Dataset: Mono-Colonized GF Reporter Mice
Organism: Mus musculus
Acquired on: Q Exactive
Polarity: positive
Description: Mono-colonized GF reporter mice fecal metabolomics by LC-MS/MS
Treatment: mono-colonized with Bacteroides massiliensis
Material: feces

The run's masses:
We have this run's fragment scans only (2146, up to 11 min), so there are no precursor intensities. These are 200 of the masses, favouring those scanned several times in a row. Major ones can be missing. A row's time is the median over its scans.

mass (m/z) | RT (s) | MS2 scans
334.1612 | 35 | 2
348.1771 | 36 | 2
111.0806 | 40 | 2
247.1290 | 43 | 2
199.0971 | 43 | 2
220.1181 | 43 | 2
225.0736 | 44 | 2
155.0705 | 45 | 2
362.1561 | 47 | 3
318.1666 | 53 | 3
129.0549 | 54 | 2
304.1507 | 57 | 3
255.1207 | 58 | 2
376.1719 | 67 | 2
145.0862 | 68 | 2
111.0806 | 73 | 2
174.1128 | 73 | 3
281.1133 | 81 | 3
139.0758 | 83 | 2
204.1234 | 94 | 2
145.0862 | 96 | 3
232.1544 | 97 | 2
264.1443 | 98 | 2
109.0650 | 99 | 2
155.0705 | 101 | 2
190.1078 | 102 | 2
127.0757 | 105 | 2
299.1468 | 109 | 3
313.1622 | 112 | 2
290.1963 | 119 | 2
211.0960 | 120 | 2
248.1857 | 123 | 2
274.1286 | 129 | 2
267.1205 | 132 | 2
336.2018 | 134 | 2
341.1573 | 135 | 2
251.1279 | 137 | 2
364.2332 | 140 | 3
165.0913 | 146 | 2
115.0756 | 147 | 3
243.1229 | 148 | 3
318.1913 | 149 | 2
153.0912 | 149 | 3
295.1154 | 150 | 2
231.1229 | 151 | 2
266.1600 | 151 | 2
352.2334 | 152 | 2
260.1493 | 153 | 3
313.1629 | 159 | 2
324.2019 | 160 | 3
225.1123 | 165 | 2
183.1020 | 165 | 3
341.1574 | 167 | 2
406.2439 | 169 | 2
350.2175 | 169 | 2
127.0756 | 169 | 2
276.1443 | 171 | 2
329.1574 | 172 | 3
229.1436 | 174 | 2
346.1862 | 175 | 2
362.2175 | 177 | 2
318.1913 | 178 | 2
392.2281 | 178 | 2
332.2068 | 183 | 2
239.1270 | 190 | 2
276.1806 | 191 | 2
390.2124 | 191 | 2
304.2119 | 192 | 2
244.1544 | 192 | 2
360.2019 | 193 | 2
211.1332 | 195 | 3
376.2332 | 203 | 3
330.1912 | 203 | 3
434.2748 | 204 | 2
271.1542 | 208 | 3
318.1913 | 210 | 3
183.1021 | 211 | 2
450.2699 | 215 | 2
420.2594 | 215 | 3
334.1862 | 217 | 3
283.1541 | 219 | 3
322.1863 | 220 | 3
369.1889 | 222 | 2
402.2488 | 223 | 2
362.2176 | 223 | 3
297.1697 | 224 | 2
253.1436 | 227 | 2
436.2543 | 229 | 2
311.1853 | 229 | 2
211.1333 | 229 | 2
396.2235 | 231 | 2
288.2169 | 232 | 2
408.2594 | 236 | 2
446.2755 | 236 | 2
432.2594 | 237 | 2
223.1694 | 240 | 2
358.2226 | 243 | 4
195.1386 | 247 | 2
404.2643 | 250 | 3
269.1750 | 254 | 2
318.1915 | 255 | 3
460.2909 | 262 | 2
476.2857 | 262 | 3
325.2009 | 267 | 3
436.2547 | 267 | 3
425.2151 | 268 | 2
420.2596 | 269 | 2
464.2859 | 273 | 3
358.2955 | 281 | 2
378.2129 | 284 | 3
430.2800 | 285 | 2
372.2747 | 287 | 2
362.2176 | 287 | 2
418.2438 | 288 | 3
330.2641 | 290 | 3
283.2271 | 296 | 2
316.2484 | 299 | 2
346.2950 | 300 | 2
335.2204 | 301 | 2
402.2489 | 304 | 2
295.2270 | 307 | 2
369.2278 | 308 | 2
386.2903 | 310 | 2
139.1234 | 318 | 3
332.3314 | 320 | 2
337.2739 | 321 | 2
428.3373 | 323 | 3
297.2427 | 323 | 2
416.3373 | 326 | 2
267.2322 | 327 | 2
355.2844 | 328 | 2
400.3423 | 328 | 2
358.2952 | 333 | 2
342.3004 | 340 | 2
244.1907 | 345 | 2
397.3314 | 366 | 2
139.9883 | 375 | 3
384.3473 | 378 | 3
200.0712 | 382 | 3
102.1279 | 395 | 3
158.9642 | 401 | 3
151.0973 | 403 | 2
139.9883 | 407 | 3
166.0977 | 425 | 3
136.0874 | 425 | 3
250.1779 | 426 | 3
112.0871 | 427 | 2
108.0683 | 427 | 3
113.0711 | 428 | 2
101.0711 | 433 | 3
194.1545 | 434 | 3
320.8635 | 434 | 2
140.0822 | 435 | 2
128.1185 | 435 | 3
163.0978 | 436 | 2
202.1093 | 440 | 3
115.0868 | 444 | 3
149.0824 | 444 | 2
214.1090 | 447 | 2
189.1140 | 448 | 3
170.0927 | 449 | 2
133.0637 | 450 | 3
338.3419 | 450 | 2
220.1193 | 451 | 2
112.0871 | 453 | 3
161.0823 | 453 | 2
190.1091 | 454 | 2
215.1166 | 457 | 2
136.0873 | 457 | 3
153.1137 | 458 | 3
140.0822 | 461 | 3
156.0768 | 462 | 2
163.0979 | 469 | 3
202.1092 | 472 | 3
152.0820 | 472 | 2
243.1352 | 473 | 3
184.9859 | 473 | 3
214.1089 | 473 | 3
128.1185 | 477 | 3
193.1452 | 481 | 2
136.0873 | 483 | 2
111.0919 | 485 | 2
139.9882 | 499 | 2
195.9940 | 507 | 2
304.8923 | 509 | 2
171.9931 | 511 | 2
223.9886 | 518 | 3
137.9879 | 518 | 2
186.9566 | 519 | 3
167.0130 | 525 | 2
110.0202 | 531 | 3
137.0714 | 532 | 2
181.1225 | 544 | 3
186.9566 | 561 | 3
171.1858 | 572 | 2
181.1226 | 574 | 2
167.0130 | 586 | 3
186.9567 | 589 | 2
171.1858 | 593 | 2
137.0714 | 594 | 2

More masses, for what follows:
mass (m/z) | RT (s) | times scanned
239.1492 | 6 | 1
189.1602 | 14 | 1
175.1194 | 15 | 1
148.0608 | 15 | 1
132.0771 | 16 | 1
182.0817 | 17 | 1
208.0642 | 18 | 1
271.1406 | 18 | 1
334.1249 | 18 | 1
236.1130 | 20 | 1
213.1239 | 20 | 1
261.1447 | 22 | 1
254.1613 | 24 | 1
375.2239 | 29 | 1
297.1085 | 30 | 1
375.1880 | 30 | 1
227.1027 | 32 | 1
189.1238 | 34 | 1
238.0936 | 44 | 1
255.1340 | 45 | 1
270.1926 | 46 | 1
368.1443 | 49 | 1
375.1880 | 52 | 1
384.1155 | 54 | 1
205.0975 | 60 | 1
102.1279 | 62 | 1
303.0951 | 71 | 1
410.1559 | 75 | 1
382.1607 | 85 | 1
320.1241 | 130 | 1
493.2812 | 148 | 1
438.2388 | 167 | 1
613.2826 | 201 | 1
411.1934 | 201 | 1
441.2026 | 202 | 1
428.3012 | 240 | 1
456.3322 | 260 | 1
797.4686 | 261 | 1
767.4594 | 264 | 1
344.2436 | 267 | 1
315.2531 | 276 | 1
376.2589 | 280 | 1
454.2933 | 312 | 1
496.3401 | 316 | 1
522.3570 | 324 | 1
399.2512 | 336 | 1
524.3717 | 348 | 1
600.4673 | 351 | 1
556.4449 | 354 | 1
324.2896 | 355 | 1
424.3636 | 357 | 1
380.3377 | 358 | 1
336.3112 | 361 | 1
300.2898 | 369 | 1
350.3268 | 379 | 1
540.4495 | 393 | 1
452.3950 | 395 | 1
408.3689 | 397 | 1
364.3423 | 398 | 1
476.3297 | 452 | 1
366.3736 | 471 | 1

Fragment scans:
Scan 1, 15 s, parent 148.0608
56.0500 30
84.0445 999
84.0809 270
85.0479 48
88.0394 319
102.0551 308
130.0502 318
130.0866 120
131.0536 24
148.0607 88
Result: glutamic acid, NC(CCC(=O)O)C(=O)O; C5H9NO4, [M+H]+. No standard was run. Class: Carboxylic acids and derivatives.
Structure candidates for C5H9NO4 [M+H]+, most likely first:
- glutamic acid, NC(CCC(=O)O)C(=O)O 0.92
- not listed 0.08
Assigned peaks:
- 84.0445 C4H6NO+ (loss of CH2O2 + H2O)
- 88.0394 C3H6NO2+ (loss of C2H4O2)
- 102.0551 C4H8NO2+ (loss of CH2O2)
- 130.0502 C5H8NO3+ (loss of H2O)
- 148.0607 C5H10NO4+ (precursor)

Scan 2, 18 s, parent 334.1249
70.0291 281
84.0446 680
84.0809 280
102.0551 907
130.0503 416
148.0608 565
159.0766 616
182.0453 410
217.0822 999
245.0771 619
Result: [M+H]+ of C12H19N3O8; a weak lead is Asp-Glu-Ala, CC(NC(=O)C(CCC(=O)O)NC(=O)C(N)CC(=O)O)C(=O)O or something close to it.
Assigned peaks:
- 70.0291 C3H4NO+
- 84.0446 C4H6NO+
- 84.0809 C5H10N+
- 102.0551 C4H8NO2+
- 130.0503 C5H8NO3+
- 148.0608 C5H10NO4+
- 159.0766 C6H11N2O3+
- 182.0453 C8H8NO4+
- 217.0822 C8H13N2O5+
- 245.0771 C9H13N2O6+ (loss of C3H7NO2)

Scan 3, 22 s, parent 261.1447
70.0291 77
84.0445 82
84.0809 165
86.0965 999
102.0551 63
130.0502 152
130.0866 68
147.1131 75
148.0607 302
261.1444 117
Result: Tentative: Leu-Glu (C11H20N2O5, [M+H]+), CC(C)CC(N)C(=O)NC(CCC(=O)O)C(=O)O, or a close isomer. Class: Carboxylic acids and derivatives.
Assigned peaks:
- 84.0445 C4H6NO+
- 84.0809 C5H10N+
- 86.0965 C5H12N+
- 102.0551 C4H8NO2+
- 130.0502 C5H8NO3+
- 130.0866 C6H12NO2+
- 147.1131 C6H15N2O2+
- 148.0607 C5H10NO4+
- 261.1444 C11H21N2O5+ (precursor)

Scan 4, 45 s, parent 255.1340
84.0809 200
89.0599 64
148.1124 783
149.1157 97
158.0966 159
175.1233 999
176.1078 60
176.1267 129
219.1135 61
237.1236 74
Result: Tentatively pyrraline, NC(CCCCn1c(C=O)ccc1CO)C(=O)O (C12H18N2O4, [M+H]+). Class: Carboxylic acids and derivatives.
Structure candidates for C12H18N2O4 [M+H]+, most likely first:
- pyrraline, NC(CCCCn1c(C=O)ccc1CO)C(=O)O 0.68
- NC(CCCCc1cc(CO)[nH]c1C=O)C(=O)O 0.04
- not listed 0.28
Assigned peaks:
- 84.0809 C5H10N+
- 89.0599 C4H9O2+
- 148.1124 C10H14N+
- 158.0966 C11H12N+
- 175.1233 C11H15N2+ (loss of CH4O4)
- 176.1078 C11H14NO+ (loss of CH5NO3)
- 219.1135 C12H15N2O2+ (loss of 2 H2O)
- 237.1236 C12H17N2O3+ (loss of H2O)

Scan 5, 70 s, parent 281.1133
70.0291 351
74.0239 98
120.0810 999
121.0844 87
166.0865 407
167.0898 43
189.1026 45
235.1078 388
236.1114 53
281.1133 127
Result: Tentatively beta-aspartyl-phenylalanine, NC(CC(=O)NC(Cc1ccccc1)C(=O)O)C(=O)O (C13H16N2O5, [M+H]+).
Structure candidates for C13H16N2O5 [M+H]+, most likely first:
- beta-aspartyl-phenylalanine, NC(CC(=O)NC(Cc1ccccc1)C(=O)O)C(=O)O 0.62
- Asp-Phe, NC(CC(=O)O)C(=O)NC(Cc1ccccc1)C(=O)O 0.05
- not listed 0.33
Assigned peaks:
- 70.0291 C3H4NO+
- 74.0239 C2H4NO2+
- 120.0810 C8H10N+
- 166.0865 C9H12NO2+
- 189.1026 C11H13N2O+ (loss of C2H4O4)
- 235.1078 C12H15N2O3+ (loss of CH2O2)
- 281.1133 C13H17N2O5+ (precursor)

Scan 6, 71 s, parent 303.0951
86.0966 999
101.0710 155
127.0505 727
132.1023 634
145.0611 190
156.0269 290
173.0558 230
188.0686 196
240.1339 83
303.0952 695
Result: [M+Na]+ of C13H16N2O5; a weak lead is Asp-Phe, NC(CC(=O)O)C(=O)NC(Cc1ccccc1)C(=O)O or something close to it. Class: Carboxylic acids and derivatives.
Assigned peaks:
- 86.0966 C5H12N+
- 101.0710 C4H9N2O+
- 127.0505 C5H7N2O2+
- 145.0611 C5H9N2O3+
- 156.0269 C4H7NNaO4+
- 173.0558 C6H9N2O4+
- 188.0686 C9H11NNaO2+
- 303.0952 C13H16N2NaO5+ (precursor)

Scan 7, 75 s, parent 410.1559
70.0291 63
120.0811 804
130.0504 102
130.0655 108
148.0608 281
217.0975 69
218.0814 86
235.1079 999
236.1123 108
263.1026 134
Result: [M+H]+ of C18H23N3O8; a weak lead is Asp-Phe-Glu, NC(CC(=O)O)C(=O)NC(Cc1ccccc1)C(=O)NC(CCC(=O)O)C(=O)O or something close to it.
Assigned peaks:
- 70.0291 C3H4NO+
- 120.0811 C8H10N+
- 130.0504 C5H8NO3+
- 130.0655 C9H8N+
- 148.0608 C5H10NO4+
- 217.0975 C12H13N2O2+
- 218.0814 C12H12NO3+
- 235.1079 C12H15N2O3+
- 263.1026 C13H15N2O4+

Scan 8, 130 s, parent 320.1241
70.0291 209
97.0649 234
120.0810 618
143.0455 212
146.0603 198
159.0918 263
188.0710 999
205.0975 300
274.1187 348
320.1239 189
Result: [M+H]+ of C15H17N3O5; a weak lead is aspartyltryptophan, NC(CC(=O)O)C(=O)NC(Cc1c[nH]c2ccccc12)C(=O)O or something close to it. Class: Carboxylic acids and derivatives.
Structure candidates for C15H17N3O5 [M+H]+, most likely first:
- aspartyltryptophan, NC(CC(=O)O)C(=O)NC(Cc1c[nH]c2ccccc12)C(=O)O 0.34
- NC(CC(=O)NC(Cc1c[nH]c2ccccc12)C(=O)O)C(=O)O 0.03
- not listed 0.63
Assigned peaks:
- 70.0291 C3H4NO+
- 97.0649 C6H9O+
- 120.0810 C8H10N+
- 143.0455 C5H7N2O3+
- 146.0603 C9H8NO+
- 159.0918 C10H11N2+
- 188.0710 C11H10NO2+
- 205.0975 C11H13N2O2+
- 274.1187 C14H16N3O3+ (loss of CH2O2)
- 320.1239 C15H18N3O5+ (precursor)

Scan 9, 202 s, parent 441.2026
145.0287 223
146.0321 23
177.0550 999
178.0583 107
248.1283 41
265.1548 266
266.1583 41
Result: C24H28N2O6, seen as [M+H]+. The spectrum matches Diferuloyl putrescine, Oc1ccc(C=CC(=O)NCCCCNC(=O)C=Cc2ccc(O)c(OC)c2)cc1OC (MSI level 2). (Benzenoids / Phenols).
Assigned peaks:
- 145.0287 C9H5O2+
- 177.0550 C10H9O3+ feruloyl acylium
- 248.1283 C14H18NO3+
- 265.1548 C14H21N2O3+

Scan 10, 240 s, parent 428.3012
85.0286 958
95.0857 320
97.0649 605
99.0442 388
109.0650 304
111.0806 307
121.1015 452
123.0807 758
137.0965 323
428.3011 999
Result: [M+H]+ of CAR 16:2;O2, C23H41NO6 (rule-based lipid annotation). Only the carbons, unsaturation and extra oxygens of the chain are known.
Assigned peaks:
- 85.0286 C4H5O2+
- 95.0857 C7H11+
- 97.0649 C6H9O+
- 99.0442 C5H7O2+
- 109.0650 C7H9O+
- 111.0806 C7H11O+
- 428.3011 C23H42NO6+ (precursor)

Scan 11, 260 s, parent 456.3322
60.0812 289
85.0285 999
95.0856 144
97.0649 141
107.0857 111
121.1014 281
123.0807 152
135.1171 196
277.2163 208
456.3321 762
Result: Level 3: CAR 18:2;O2 | C25H45NO6 | [M+H]+. The places of the oxygens and of any double bond are not determined.
Assigned peaks:
- 60.0812 C3H10N+
- 85.0285 C4H5O2+
- 95.0856 C7H11+
- 97.0649 C6H9O+
- 107.0857 C8H11+
- 135.1171 C10H15+
- 277.2163 C18H29O2+
- 456.3321 C25H46NO6+ (precursor)

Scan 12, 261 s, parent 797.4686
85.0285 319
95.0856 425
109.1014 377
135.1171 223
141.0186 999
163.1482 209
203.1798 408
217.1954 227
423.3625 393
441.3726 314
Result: [M+H]+ of C42H68O14; a weak lead is Soyasaponin III, CC1(C)CC(O)C2(C)CCC3(C)C(=CCC4C5(C)CCC(OC6OC(C(=O)O)C(O)C(O)C6OC6OC(CO)C(O)C(O)C6O)C(C)(CO)C5CCC43C)C2C1 or something close to it.
Structure candidates for C42H68O14 [M+H]+, most likely first:
- Soyasaponin III, CC1(C)CC(O)C2(C)CCC3(C)C(=CCC4C5(C)CCC(OC6OC(C(=O)O)C(O)C(O)C6OC6OC(CO)C(O)C(O)C6O)C(C)(CO)C5CCC43C)C2C1 0.29
- not listed 0.71
Assigned peaks:
- 85.0285 C4H5O2+
- 95.0856 C7H11+
- 109.1014 C8H13+
- 135.1171 C10H15+
- 141.0186 C6H5O4+
- 163.1482 C12H19+
- 203.1798 C15H23+
- 217.1954 C16H25+
- 423.3625 C30H47O+
- 441.3726 C30H49O2+

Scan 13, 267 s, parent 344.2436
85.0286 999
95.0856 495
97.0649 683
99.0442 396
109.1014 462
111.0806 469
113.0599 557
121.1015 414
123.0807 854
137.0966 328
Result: [M+H]+ of CAR 11:1;O, C18H33NO5 (rule-based lipid annotation).
Assigned peaks:
- 85.0286 C4H5O2+
- 95.0856 C7H11+
- 97.0649 C6H9O+
- 99.0442 C5H7O2+
- 109.1014 C8H13+
- 111.0806 C7H11O+
- 113.0599 C6H9O2+

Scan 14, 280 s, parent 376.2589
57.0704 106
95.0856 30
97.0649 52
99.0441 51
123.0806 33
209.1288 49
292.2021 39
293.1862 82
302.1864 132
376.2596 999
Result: Tentatively CC(C)(C)C(=O)Nc1cc(NC(=O)C(C)(C)C)cc(NC(=O)C(C)(C)C)c1 (C21H33N3O3, [M+H]+). This scan alone may not settle the call.
Structure candidates for C21H33N3O3 [M+H]+, most likely first:
- CC(C)(C)C(=O)Nc1cc(NC(=O)C(C)(C)C)cc(NC(=O)C(C)(C)C)c1 0.61
- not listed 0.39
Assigned peaks:
- 57.0704 C4H9+
- 95.0856 C7H11+
- 97.0649 C6H9O+
- 99.0441 C5H7O2+
- 209.1288 C11H17N2O2+
- 292.2021 C16H26N3O2+ (loss of C5H8O)
- 293.1862 C16H25N2O3+ (loss of C5H9N)
- 302.1864 C17H24N3O2+ (loss of C4H10O)
- 376.2596 C21H34N3O3+ (precursor)

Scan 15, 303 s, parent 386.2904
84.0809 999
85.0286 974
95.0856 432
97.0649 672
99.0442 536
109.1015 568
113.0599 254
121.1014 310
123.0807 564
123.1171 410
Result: acylcarnitine; CAR 14:1;O; C21H39NO5; [M+H]+.
Assigned peaks:
- 84.0809 C5H10N+
- 85.0286 C4H5O2+
- 95.0856 C7H11+
- 97.0649 C6H9O+
- 99.0442 C5H7O2+
- 109.1015 C8H13+
- 113.0599 C6H9O2+
- 123.1171 C9H15+

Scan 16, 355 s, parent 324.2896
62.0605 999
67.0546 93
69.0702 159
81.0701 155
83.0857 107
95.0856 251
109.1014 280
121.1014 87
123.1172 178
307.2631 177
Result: N-acylethanolamine; NAE 18:2; C20H37NO2; [M+H]+.
Assigned peaks:
- 62.0605 C2H8NO+
- 67.0546 C5H7+
- 69.0702 C5H9+
- 81.0701 C6H9+
- 83.0857 C6H11+
- 95.0856 C7H11+
- 109.1014 C8H13+
- 123.1172 C9H15+
- 307.2631 C20H35O2+ (loss of NH3)

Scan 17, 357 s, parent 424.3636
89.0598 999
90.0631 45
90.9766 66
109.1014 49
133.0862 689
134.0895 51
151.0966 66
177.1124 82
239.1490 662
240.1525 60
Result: Likely Laureth-5, CCCCCCCCCCCCOCCOCCOCCOCCOCCO or a close isomer (C22H46O6, [M+NH4]+). Class: Organooxygen compounds.
Structure candidates for C22H46O6 [M+NH4]+, most likely first:
- Laureth-5, CCCCCCCCCCCCOCCOCCOCCOCCOCCO 0.49
- CCCCCCCCCCC(C)OCCOCCOCCOCCOCCO 0.17
- CCCCCCCCCC(CC)OCCOCCOCCOCCOCCO 0.09
- CCCCCCCC(CCCC)OCCOCCOCCOCCOCCO 0.04
- not listed 0.21
Assigned peaks:
- 109.1014 C8H13+
- 151.0966 C6H15O4+
- 239.1490 C10H23O6+

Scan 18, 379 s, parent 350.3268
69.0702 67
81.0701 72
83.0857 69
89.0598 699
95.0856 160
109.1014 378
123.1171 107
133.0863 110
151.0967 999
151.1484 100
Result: [M+NH4]+ of C19H40O4; a weak lead is 2-[2-(2-tridecoxyethoxy)ethoxy]ethanol, CCCCCCCCCCCCCOCCOCCOCCO or something close to it. Class: Organooxygen compounds.
Structure candidates for C19H40O4 [M+NH4]+, most likely first:
- 2-[2-(2-tridecoxyethoxy)ethoxy]ethanol, CCCCCCCCCCCCCOCCOCCOCCO 0.38
- 2-[2-(2-tridecan-2-yloxyethoxy)ethoxy]ethanol, CCCCCCCCCCCC(C)OCCOCCOCCO 0.05
- 2-[2-[2-(11-methyldodecoxy)ethoxy]ethoxy]ethanol, CC(C)CCCCCCCCCCOCCOCCOCCO 0.04
- not listed 0.53
Assigned peaks:
- 69.0702 C5H9+
- 81.0701 C6H9+
- 83.0857 C6H11+
- 95.0856 C7H11+
- 109.1014 C8H13+
- 123.1171 C9H15+
- 151.0967 C6H15O4+
- 151.1484 C11H19+

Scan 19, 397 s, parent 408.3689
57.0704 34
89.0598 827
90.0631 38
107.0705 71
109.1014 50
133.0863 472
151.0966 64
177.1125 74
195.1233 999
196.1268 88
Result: [M+NH4]+ of C22H46O5; a weak lead is 2-[2-[2-(2-tetradecoxyethoxy)ethoxy]ethoxy]ethanol, CCCCCCCCCCCCCCOCCOCCOCCOCCO or something close to it. Class: Organooxygen compounds.
Assigned peaks:
- 107.0705 C4H11O3+
- 109.1014 C8H13+
- 151.0966 C6H15O4+
- 195.1233 C8H19O5+

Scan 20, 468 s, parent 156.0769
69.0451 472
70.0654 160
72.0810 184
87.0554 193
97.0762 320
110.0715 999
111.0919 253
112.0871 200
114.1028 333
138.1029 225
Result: Tentatively histidine, NC(Cc1c[nH]cn1)C(=O)O (C6H9N3O2, [M+H]+).
Structure candidates for C6H9N3O2 [M+H]+, most likely first:
- histidine, NC(Cc1c[nH]cn1)C(=O)O 0.62
- not listed 0.38
Assigned peaks:
- 69.0451 C3H5N2+ (loss of C3H5NO2)
- 70.0654 C4H8N+ (loss of C2H2N2O2)
- 72.0810 C4H10N+ (loss of C2N2O2)
- 87.0554 C3H7N2O+ (loss of C3H3NO)
- 97.0762 C5H9N2+ (loss of CHNO2)
- 110.0715 C5H8N3+ (loss of CH2O2)
- 112.0871 C5H10N3+ (loss of CO2)

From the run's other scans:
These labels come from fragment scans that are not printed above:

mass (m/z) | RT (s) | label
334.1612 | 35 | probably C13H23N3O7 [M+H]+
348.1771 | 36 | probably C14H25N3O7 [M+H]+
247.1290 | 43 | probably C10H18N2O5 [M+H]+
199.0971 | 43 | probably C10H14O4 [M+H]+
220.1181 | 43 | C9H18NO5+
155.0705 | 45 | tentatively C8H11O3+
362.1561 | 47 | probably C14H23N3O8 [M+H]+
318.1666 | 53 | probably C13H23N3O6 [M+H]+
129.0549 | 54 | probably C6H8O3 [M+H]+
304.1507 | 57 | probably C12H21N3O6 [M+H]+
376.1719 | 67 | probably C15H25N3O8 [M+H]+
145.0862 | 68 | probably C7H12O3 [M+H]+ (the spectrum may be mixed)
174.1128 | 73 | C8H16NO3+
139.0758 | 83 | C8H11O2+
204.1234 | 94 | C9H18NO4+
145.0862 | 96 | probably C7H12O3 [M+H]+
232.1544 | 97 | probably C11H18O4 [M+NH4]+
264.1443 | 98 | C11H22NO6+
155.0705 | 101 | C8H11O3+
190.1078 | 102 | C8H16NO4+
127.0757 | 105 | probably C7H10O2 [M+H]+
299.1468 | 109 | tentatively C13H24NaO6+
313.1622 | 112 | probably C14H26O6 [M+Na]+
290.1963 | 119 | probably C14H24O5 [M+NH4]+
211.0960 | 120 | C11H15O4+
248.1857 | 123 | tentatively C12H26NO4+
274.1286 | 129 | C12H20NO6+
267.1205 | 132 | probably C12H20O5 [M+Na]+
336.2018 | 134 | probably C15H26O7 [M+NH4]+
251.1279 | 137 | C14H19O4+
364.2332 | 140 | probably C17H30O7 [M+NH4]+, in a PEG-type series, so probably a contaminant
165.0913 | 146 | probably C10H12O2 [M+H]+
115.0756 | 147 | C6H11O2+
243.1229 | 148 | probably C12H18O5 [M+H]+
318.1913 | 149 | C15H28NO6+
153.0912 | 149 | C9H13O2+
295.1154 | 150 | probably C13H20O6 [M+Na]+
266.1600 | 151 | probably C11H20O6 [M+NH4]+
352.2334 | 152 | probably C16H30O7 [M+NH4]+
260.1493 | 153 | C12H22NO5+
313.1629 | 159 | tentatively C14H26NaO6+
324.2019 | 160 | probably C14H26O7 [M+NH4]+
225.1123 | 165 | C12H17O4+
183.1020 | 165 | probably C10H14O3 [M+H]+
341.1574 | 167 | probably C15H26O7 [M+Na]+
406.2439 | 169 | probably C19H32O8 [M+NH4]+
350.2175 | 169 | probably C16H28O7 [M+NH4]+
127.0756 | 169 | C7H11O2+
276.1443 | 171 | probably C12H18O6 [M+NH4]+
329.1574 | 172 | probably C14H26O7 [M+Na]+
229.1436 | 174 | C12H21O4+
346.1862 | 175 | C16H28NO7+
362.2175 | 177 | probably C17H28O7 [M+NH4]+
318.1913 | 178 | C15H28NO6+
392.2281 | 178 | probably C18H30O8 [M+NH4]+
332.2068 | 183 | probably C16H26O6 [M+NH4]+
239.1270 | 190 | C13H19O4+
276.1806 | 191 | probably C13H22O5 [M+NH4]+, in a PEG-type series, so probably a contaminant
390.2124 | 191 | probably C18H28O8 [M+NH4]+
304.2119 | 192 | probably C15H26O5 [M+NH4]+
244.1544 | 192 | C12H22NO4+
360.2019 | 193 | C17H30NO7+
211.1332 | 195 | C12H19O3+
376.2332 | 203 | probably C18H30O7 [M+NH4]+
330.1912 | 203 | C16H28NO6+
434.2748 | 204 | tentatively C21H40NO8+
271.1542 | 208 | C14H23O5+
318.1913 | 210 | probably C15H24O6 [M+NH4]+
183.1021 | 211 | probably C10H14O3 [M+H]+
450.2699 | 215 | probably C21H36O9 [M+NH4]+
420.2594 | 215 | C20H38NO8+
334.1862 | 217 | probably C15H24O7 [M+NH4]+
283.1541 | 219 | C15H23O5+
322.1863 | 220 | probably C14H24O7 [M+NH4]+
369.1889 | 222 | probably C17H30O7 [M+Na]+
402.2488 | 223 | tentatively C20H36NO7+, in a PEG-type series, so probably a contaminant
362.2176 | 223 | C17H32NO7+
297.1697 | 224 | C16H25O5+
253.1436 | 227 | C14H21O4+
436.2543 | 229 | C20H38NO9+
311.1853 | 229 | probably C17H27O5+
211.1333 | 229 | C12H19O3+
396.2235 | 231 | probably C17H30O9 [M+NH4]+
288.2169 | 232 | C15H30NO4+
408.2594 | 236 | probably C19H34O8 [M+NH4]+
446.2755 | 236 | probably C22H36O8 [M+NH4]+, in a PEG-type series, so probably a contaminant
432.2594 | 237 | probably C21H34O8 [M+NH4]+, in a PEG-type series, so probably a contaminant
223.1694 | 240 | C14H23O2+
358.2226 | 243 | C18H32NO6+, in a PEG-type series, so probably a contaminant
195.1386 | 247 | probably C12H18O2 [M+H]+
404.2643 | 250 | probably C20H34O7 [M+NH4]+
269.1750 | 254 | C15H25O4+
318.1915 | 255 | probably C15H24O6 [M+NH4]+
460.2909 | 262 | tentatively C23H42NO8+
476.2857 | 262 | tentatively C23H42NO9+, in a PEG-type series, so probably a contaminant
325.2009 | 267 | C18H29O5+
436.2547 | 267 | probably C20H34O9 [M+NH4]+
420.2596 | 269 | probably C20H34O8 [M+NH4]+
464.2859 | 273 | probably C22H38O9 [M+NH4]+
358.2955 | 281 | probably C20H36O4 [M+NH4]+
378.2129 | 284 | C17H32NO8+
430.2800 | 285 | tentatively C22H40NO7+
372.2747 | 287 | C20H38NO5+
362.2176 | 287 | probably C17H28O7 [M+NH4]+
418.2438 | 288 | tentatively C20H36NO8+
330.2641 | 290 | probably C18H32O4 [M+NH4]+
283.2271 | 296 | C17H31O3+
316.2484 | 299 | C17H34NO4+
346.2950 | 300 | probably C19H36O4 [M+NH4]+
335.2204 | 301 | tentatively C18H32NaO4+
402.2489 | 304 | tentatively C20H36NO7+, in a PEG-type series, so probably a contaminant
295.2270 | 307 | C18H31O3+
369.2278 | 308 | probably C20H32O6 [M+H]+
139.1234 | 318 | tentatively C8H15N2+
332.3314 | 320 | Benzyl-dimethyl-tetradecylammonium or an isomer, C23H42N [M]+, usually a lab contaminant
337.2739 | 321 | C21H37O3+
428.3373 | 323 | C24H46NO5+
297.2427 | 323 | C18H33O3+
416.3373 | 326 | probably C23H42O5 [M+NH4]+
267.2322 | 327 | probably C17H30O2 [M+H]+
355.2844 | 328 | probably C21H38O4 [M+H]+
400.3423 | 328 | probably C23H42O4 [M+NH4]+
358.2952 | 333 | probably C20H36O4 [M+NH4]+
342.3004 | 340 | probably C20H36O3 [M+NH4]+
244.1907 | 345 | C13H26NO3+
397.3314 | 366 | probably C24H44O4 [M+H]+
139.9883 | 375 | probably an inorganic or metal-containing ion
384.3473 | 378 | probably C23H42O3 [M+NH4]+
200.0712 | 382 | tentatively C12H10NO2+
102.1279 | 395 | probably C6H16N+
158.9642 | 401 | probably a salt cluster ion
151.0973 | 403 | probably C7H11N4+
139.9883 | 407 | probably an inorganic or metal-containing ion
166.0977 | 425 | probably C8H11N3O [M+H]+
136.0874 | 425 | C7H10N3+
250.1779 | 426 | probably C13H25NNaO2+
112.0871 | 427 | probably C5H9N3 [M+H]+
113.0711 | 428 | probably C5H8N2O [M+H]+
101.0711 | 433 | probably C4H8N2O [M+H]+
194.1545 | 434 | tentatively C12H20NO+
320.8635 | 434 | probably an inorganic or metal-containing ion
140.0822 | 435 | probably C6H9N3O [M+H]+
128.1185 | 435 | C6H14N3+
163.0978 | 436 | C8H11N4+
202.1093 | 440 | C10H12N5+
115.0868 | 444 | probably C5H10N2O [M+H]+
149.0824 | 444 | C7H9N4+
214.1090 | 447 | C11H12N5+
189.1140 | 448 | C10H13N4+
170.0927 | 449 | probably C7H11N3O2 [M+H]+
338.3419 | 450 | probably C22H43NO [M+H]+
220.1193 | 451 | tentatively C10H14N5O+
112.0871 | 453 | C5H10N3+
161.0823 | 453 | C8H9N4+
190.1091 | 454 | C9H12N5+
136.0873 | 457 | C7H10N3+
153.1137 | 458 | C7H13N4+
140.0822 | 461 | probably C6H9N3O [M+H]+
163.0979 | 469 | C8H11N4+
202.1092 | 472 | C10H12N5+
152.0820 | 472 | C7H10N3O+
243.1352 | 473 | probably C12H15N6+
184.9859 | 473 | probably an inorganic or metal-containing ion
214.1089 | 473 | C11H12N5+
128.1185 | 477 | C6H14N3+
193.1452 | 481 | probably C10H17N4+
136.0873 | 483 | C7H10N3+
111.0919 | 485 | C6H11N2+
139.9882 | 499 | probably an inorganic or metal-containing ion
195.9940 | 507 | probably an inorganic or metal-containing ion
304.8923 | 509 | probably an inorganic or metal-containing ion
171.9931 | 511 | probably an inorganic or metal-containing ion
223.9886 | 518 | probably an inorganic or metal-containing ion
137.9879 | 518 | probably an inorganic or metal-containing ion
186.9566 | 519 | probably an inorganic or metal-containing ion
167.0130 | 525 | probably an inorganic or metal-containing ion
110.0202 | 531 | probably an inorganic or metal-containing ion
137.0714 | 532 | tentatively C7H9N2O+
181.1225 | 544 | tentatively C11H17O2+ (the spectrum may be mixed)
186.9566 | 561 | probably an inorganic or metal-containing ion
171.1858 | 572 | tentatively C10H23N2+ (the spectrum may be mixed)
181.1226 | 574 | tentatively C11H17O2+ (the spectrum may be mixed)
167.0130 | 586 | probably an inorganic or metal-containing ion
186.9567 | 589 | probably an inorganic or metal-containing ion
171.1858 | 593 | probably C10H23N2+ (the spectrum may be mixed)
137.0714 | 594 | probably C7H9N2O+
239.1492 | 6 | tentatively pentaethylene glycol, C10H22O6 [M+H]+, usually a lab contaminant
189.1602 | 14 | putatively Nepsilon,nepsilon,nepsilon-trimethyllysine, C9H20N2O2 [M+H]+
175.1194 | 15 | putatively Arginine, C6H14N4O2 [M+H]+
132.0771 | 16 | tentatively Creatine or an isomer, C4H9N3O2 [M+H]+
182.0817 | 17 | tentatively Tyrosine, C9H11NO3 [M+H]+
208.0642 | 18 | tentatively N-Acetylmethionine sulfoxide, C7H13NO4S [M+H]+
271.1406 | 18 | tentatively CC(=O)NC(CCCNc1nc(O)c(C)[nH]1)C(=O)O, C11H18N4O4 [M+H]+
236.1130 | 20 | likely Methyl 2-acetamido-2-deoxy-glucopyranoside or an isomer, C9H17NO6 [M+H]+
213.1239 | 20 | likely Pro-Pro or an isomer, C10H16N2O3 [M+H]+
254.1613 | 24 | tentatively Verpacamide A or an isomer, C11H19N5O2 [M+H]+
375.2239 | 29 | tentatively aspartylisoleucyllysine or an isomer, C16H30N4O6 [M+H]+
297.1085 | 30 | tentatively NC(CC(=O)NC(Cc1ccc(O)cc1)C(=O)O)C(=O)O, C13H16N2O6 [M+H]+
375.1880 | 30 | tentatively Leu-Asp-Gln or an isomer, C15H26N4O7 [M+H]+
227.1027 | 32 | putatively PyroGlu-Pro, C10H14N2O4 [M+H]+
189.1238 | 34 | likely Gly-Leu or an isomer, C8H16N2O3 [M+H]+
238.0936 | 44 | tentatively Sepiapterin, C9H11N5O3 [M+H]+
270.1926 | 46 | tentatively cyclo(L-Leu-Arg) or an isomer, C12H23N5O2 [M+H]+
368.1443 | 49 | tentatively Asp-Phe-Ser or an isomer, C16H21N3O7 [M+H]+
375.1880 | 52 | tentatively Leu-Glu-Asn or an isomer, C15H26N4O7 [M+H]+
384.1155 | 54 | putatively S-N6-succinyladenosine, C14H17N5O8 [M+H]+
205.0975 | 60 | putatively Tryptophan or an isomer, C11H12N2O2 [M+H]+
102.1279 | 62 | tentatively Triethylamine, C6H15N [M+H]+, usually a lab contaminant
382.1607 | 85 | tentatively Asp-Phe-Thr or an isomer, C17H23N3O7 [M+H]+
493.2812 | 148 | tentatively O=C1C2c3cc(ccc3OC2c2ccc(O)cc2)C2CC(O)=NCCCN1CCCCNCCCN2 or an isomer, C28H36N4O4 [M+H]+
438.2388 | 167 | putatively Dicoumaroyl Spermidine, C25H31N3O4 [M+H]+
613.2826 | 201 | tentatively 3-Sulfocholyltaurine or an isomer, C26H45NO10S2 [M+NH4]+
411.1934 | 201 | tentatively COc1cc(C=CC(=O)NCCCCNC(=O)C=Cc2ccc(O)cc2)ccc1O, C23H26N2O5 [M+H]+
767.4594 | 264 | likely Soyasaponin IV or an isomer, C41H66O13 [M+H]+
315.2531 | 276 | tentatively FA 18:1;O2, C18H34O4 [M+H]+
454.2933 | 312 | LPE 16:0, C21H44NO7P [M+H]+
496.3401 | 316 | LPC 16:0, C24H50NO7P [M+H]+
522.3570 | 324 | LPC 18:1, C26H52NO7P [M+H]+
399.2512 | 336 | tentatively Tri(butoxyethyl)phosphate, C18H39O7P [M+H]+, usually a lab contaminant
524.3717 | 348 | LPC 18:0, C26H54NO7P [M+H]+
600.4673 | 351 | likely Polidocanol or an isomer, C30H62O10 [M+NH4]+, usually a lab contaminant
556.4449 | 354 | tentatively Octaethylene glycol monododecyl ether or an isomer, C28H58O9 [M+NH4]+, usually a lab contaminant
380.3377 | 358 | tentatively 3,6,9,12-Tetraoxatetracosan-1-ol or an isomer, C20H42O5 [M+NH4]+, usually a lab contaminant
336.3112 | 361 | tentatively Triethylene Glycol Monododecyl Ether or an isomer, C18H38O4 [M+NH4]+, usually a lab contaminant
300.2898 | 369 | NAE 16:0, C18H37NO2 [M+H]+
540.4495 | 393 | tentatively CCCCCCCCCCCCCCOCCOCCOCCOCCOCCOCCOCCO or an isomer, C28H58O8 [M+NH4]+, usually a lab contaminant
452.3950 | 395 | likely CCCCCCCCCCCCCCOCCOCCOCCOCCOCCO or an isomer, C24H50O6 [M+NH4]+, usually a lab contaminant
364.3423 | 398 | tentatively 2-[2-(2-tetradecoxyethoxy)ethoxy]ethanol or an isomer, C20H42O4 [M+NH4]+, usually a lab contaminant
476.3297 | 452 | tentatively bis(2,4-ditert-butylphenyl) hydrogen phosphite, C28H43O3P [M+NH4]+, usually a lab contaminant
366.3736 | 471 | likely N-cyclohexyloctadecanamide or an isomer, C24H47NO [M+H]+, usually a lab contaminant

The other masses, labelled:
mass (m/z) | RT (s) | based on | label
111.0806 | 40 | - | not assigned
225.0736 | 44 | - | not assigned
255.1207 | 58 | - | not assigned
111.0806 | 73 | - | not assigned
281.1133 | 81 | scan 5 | tentatively beta-aspartyl-phenylalanine, C13H16N2O5 [M+H]+
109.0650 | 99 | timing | probably [M+H-2H2O]+ of the molecule that gives 145.0862 (C7H12O3)
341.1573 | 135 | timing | probably [M+Na]+ of the molecule that gives 336.2018 (C15H26O7)
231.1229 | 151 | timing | probably [M+H-H2O]+ of the molecule that gives 266.1600 (C11H20O6)
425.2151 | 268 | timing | probably [M+Na]+ of the molecule that gives 420.2596 (C20H34O8)
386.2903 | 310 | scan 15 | CAR 14:1;O, C21H39NO5 [M+H]+
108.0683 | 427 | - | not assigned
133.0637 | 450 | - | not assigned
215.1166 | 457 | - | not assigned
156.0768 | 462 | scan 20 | tentatively histidine, C6H9N3O2 [M+H]+
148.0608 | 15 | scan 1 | glutamic acid, C5H9NO4 [M+H]+
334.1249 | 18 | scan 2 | tentatively Asp-Glu-Ala or an isomer, C12H19N3O8 [M+H]+
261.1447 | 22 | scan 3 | tentatively Leu-Glu or an isomer, C11H20N2O5 [M+H]+
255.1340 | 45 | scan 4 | tentatively pyrraline, C12H18N2O4 [M+H]+
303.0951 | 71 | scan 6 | tentatively Asp-Phe or an isomer, C13H16N2O5 [M+Na]+
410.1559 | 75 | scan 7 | tentatively Asp-Phe-Glu or an isomer, C18H23N3O8 [M+H]+
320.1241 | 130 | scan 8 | tentatively aspartyltryptophan or an isomer, C15H17N3O5 [M+H]+
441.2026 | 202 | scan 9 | putatively Diferuloyl putrescine, C24H28N2O6 [M+H]+
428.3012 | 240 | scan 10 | CAR 16:2;O2, C23H41NO6 [M+H]+
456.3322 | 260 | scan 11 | CAR 18:2;O2, C25H45NO6 [M+H]+
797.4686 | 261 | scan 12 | tentatively Soyasaponin III or an isomer, C42H68O14 [M+H]+
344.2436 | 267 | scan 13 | CAR 11:1;O, C18H33NO5 [M+H]+
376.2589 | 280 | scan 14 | tentatively CC(C)(C)C(=O)Nc1cc(NC(=O)C(C)(C)C)cc(NC(=O)C(C)(C)C)c1, C21H33N3O3 [M+H]+, usually a lab contaminant
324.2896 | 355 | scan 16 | NAE 18:2, C20H37NO2 [M+H]+
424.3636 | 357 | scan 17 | likely Laureth-5 or an isomer, C22H46O6 [M+NH4]+, usually a lab contaminant
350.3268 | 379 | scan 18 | tentatively 2-[2-(2-tridecoxyethoxy)ethoxy]ethanol or an isomer, C19H40O4 [M+NH4]+, usually a lab contaminant
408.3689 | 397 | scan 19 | tentatively 2-[2-[2-(2-tetradecoxyethoxy)ethoxy]ethoxy]ethanol or an isomer, C22H46O5 [M+NH4]+, usually a lab contaminant

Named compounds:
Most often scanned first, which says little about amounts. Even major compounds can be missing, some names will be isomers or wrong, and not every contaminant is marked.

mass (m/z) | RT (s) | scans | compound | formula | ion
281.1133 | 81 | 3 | tentatively beta-aspartyl-phenylalanine | C13H16N2O5 | [M+H]+
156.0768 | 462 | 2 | tentatively histidine | C6H9N3O2 | [M+H]+
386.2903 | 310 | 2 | CAR 14:1;O | C21H39NO5 | [M+H]+
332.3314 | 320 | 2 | Benzyl-dimethyl-tetradecylammonium or an isomer, usually a lab contaminant | C23H42N | [M]+
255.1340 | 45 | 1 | tentatively pyrraline | C12H18N2O4 | [M+H]+
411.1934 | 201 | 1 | tentatively COc1cc(C=CC(=O)NCCCCNC(=O)C=Cc2ccc(O)cc2)ccc1O | C23H26N2O5 | [M+H]+
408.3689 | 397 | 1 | tentatively 2-[2-[2-(2-tetradecoxyethoxy)ethoxy]ethoxy]ethanol or an isomer, usually a lab contaminant | C22H46O5 | [M+NH4]+
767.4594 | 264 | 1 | likely Soyasaponin IV or an isomer | C41H66O13 | [M+H]+
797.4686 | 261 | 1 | tentatively Soyasaponin III or an isomer | C42H68O14 | [M+H]+
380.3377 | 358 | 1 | tentatively 3,6,9,12-Tetraoxatetracosan-1-ol or an isomer, usually a lab contaminant | C20H42O5 | [M+NH4]+
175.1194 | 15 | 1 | putatively Arginine | C6H14N4O2 | [M+H]+
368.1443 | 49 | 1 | tentatively Asp-Phe-Ser or an isomer | C16H21N3O7 | [M+H]+
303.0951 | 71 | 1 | tentatively Asp-Phe or an isomer | C13H16N2O5 | [M+Na]+
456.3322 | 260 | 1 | CAR 18:2;O2 | C25H45NO6 | [M+H]+
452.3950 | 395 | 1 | likely CCCCCCCCCCCCCCOCCOCCOCCOCCOCCO or an isomer, usually a lab contaminant | C24H50O6 | [M+NH4]+
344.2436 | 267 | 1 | CAR 11:1;O | C18H33NO5 | [M+H]+
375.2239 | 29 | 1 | tentatively aspartylisoleucyllysine or an isomer | C16H30N4O6 | [M+H]+
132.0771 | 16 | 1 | tentatively Creatine or an isomer | C4H9N3O2 | [M+H]+
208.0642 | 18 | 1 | tentatively N-Acetylmethionine sulfoxide | C7H13NO4S | [M+H]+
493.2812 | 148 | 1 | tentatively O=C1C2c3cc(ccc3OC2c2ccc(O)cc2)C2CC(O)=NCCCN1CCCCNCCCN2 or an isomer | C28H36N4O4 | [M+H]+
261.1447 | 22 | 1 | tentatively Leu-Glu or an isomer | C11H20N2O5 | [M+H]+
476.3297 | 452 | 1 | tentatively bis(2,4-ditert-butylphenyl) hydrogen phosphite, usually a lab contaminant | C28H43O3P | [M+NH4]+
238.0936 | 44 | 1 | tentatively Sepiapterin | C9H11N5O3 | [M+H]+
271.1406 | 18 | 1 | tentatively CC(=O)NC(CCCNc1nc(O)c(C)[nH]1)C(=O)O | C11H18N4O4 | [M+H]+
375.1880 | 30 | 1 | tentatively Leu-Asp-Gln or an isomer | C15H26N4O7 | [M+H]+
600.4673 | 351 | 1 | likely Polidocanol or an isomer, usually a lab contaminant | C30H62O10 | [M+NH4]+
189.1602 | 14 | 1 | putatively Nepsilon,nepsilon,nepsilon-trimethyllysine | C9H20N2O2 | [M+H]+
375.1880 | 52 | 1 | tentatively Leu-Glu-Asn or an isomer | C15H26N4O7 | [M+H]+
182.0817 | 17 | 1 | tentatively Tyrosine | C9H11NO3 | [M+H]+
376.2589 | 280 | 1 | tentatively CC(C)(C)C(=O)Nc1cc(NC(=O)C(C)(C)C)cc(NC(=O)C(C)(C)C)c1, usually a lab contaminant | C21H33N3O3 | [M+H]+
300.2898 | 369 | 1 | NAE 16:0 | C18H37NO2 | [M+H]+
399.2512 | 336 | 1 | tentatively Tri(butoxyethyl)phosphate, usually a lab contaminant | C18H39O7P | [M+H]+
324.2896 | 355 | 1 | NAE 18:2 | C20H37NO2 | [M+H]+
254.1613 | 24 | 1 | tentatively Verpacamide A or an isomer | C11H19N5O2 | [M+H]+
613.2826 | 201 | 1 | tentatively 3-Sulfocholyltaurine or an isomer | C26H45NO10S2 | [M+NH4]+
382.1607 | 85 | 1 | tentatively Asp-Phe-Thr or an isomer | C17H23N3O7 | [M+H]+
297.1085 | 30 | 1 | tentatively NC(CC(=O)NC(Cc1ccc(O)cc1)C(=O)O)C(=O)O | C13H16N2O6 | [M+H]+
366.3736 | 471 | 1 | likely N-cyclohexyloctadecanamide or an isomer, usually a lab contaminant | C24H47NO | [M+H]+
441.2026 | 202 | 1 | putatively Diferuloyl putrescine | C24H28N2O6 | [M+H]+
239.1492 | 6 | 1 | tentatively pentaethylene glycol, usually a lab contaminant | C10H22O6 | [M+H]+
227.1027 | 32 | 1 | putatively PyroGlu-Pro | C10H14N2O4 | [M+H]+
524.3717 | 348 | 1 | LPC 18:0 | C26H54NO7P | [M+H]+
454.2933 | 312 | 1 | LPE 16:0 | C21H44NO7P | [M+H]+
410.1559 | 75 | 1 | tentatively Asp-Phe-Glu or an isomer | C18H23N3O8 | [M+H]+
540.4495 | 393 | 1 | tentatively CCCCCCCCCCCCCCOCCOCCOCCOCCOCCOCCOCCO or an isomer, usually a lab contaminant | C28H58O8 | [M+NH4]+
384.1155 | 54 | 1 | putatively S-N6-succinyladenosine | C14H17N5O8 | [M+H]+
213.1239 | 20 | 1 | likely Pro-Pro or an isomer | C10H16N2O3 | [M+H]+
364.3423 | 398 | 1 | tentatively 2-[2-(2-tetradecoxyethoxy)ethoxy]ethanol or an isomer, usually a lab contaminant | C20H42O4 | [M+NH4]+
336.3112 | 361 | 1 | tentatively Triethylene Glycol Monododecyl Ether or an isomer, usually a lab contaminant | C18H38O4 | [M+NH4]+
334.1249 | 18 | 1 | tentatively Asp-Glu-Ala or an isomer | C12H19N3O8 | [M+H]+
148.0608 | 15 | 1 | glutamic acid | C5H9NO4 | [M+H]+
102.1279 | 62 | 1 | tentatively Triethylamine, usually a lab contaminant | C6H15N | [M+H]+
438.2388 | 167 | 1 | putatively Dicoumaroyl Spermidine | C25H31N3O4 | [M+H]+
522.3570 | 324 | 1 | LPC 18:1 | C26H52NO7P | [M+H]+
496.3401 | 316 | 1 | LPC 16:0 | C24H50NO7P | [M+H]+
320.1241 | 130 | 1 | tentatively aspartyltryptophan or an isomer | C15H17N3O5 | [M+H]+
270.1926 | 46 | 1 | tentatively cyclo(L-Leu-Arg) or an isomer | C12H23N5O2 | [M+H]+
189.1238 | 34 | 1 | likely Gly-Leu or an isomer | C8H16N2O3 | [M+H]+
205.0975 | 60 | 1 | putatively Tryptophan or an isomer | C11H12N2O2 | [M+H]+
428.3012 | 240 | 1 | CAR 16:2;O2 | C23H41NO6 | [M+H]+
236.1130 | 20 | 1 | likely Methyl 2-acetamido-2-deoxy-glucopyranoside or an isomer | C9H17NO6 | [M+H]+
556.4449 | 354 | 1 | tentatively Octaethylene glycol monododecyl ether or an isomer, usually a lab contaminant | C28H58O9 | [M+NH4]+
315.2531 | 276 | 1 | tentatively FA 18:1;O2 | C18H34O4 | [M+H]+
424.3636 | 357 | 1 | likely Laureth-5 or an isomer, usually a lab contaminant | C22H46O6 | [M+NH4]+
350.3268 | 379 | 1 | tentatively 2-[2-(2-tridecoxyethoxy)ethoxy]ethanol or an isomer, usually a lab contaminant | C19H40O4 | [M+NH4]+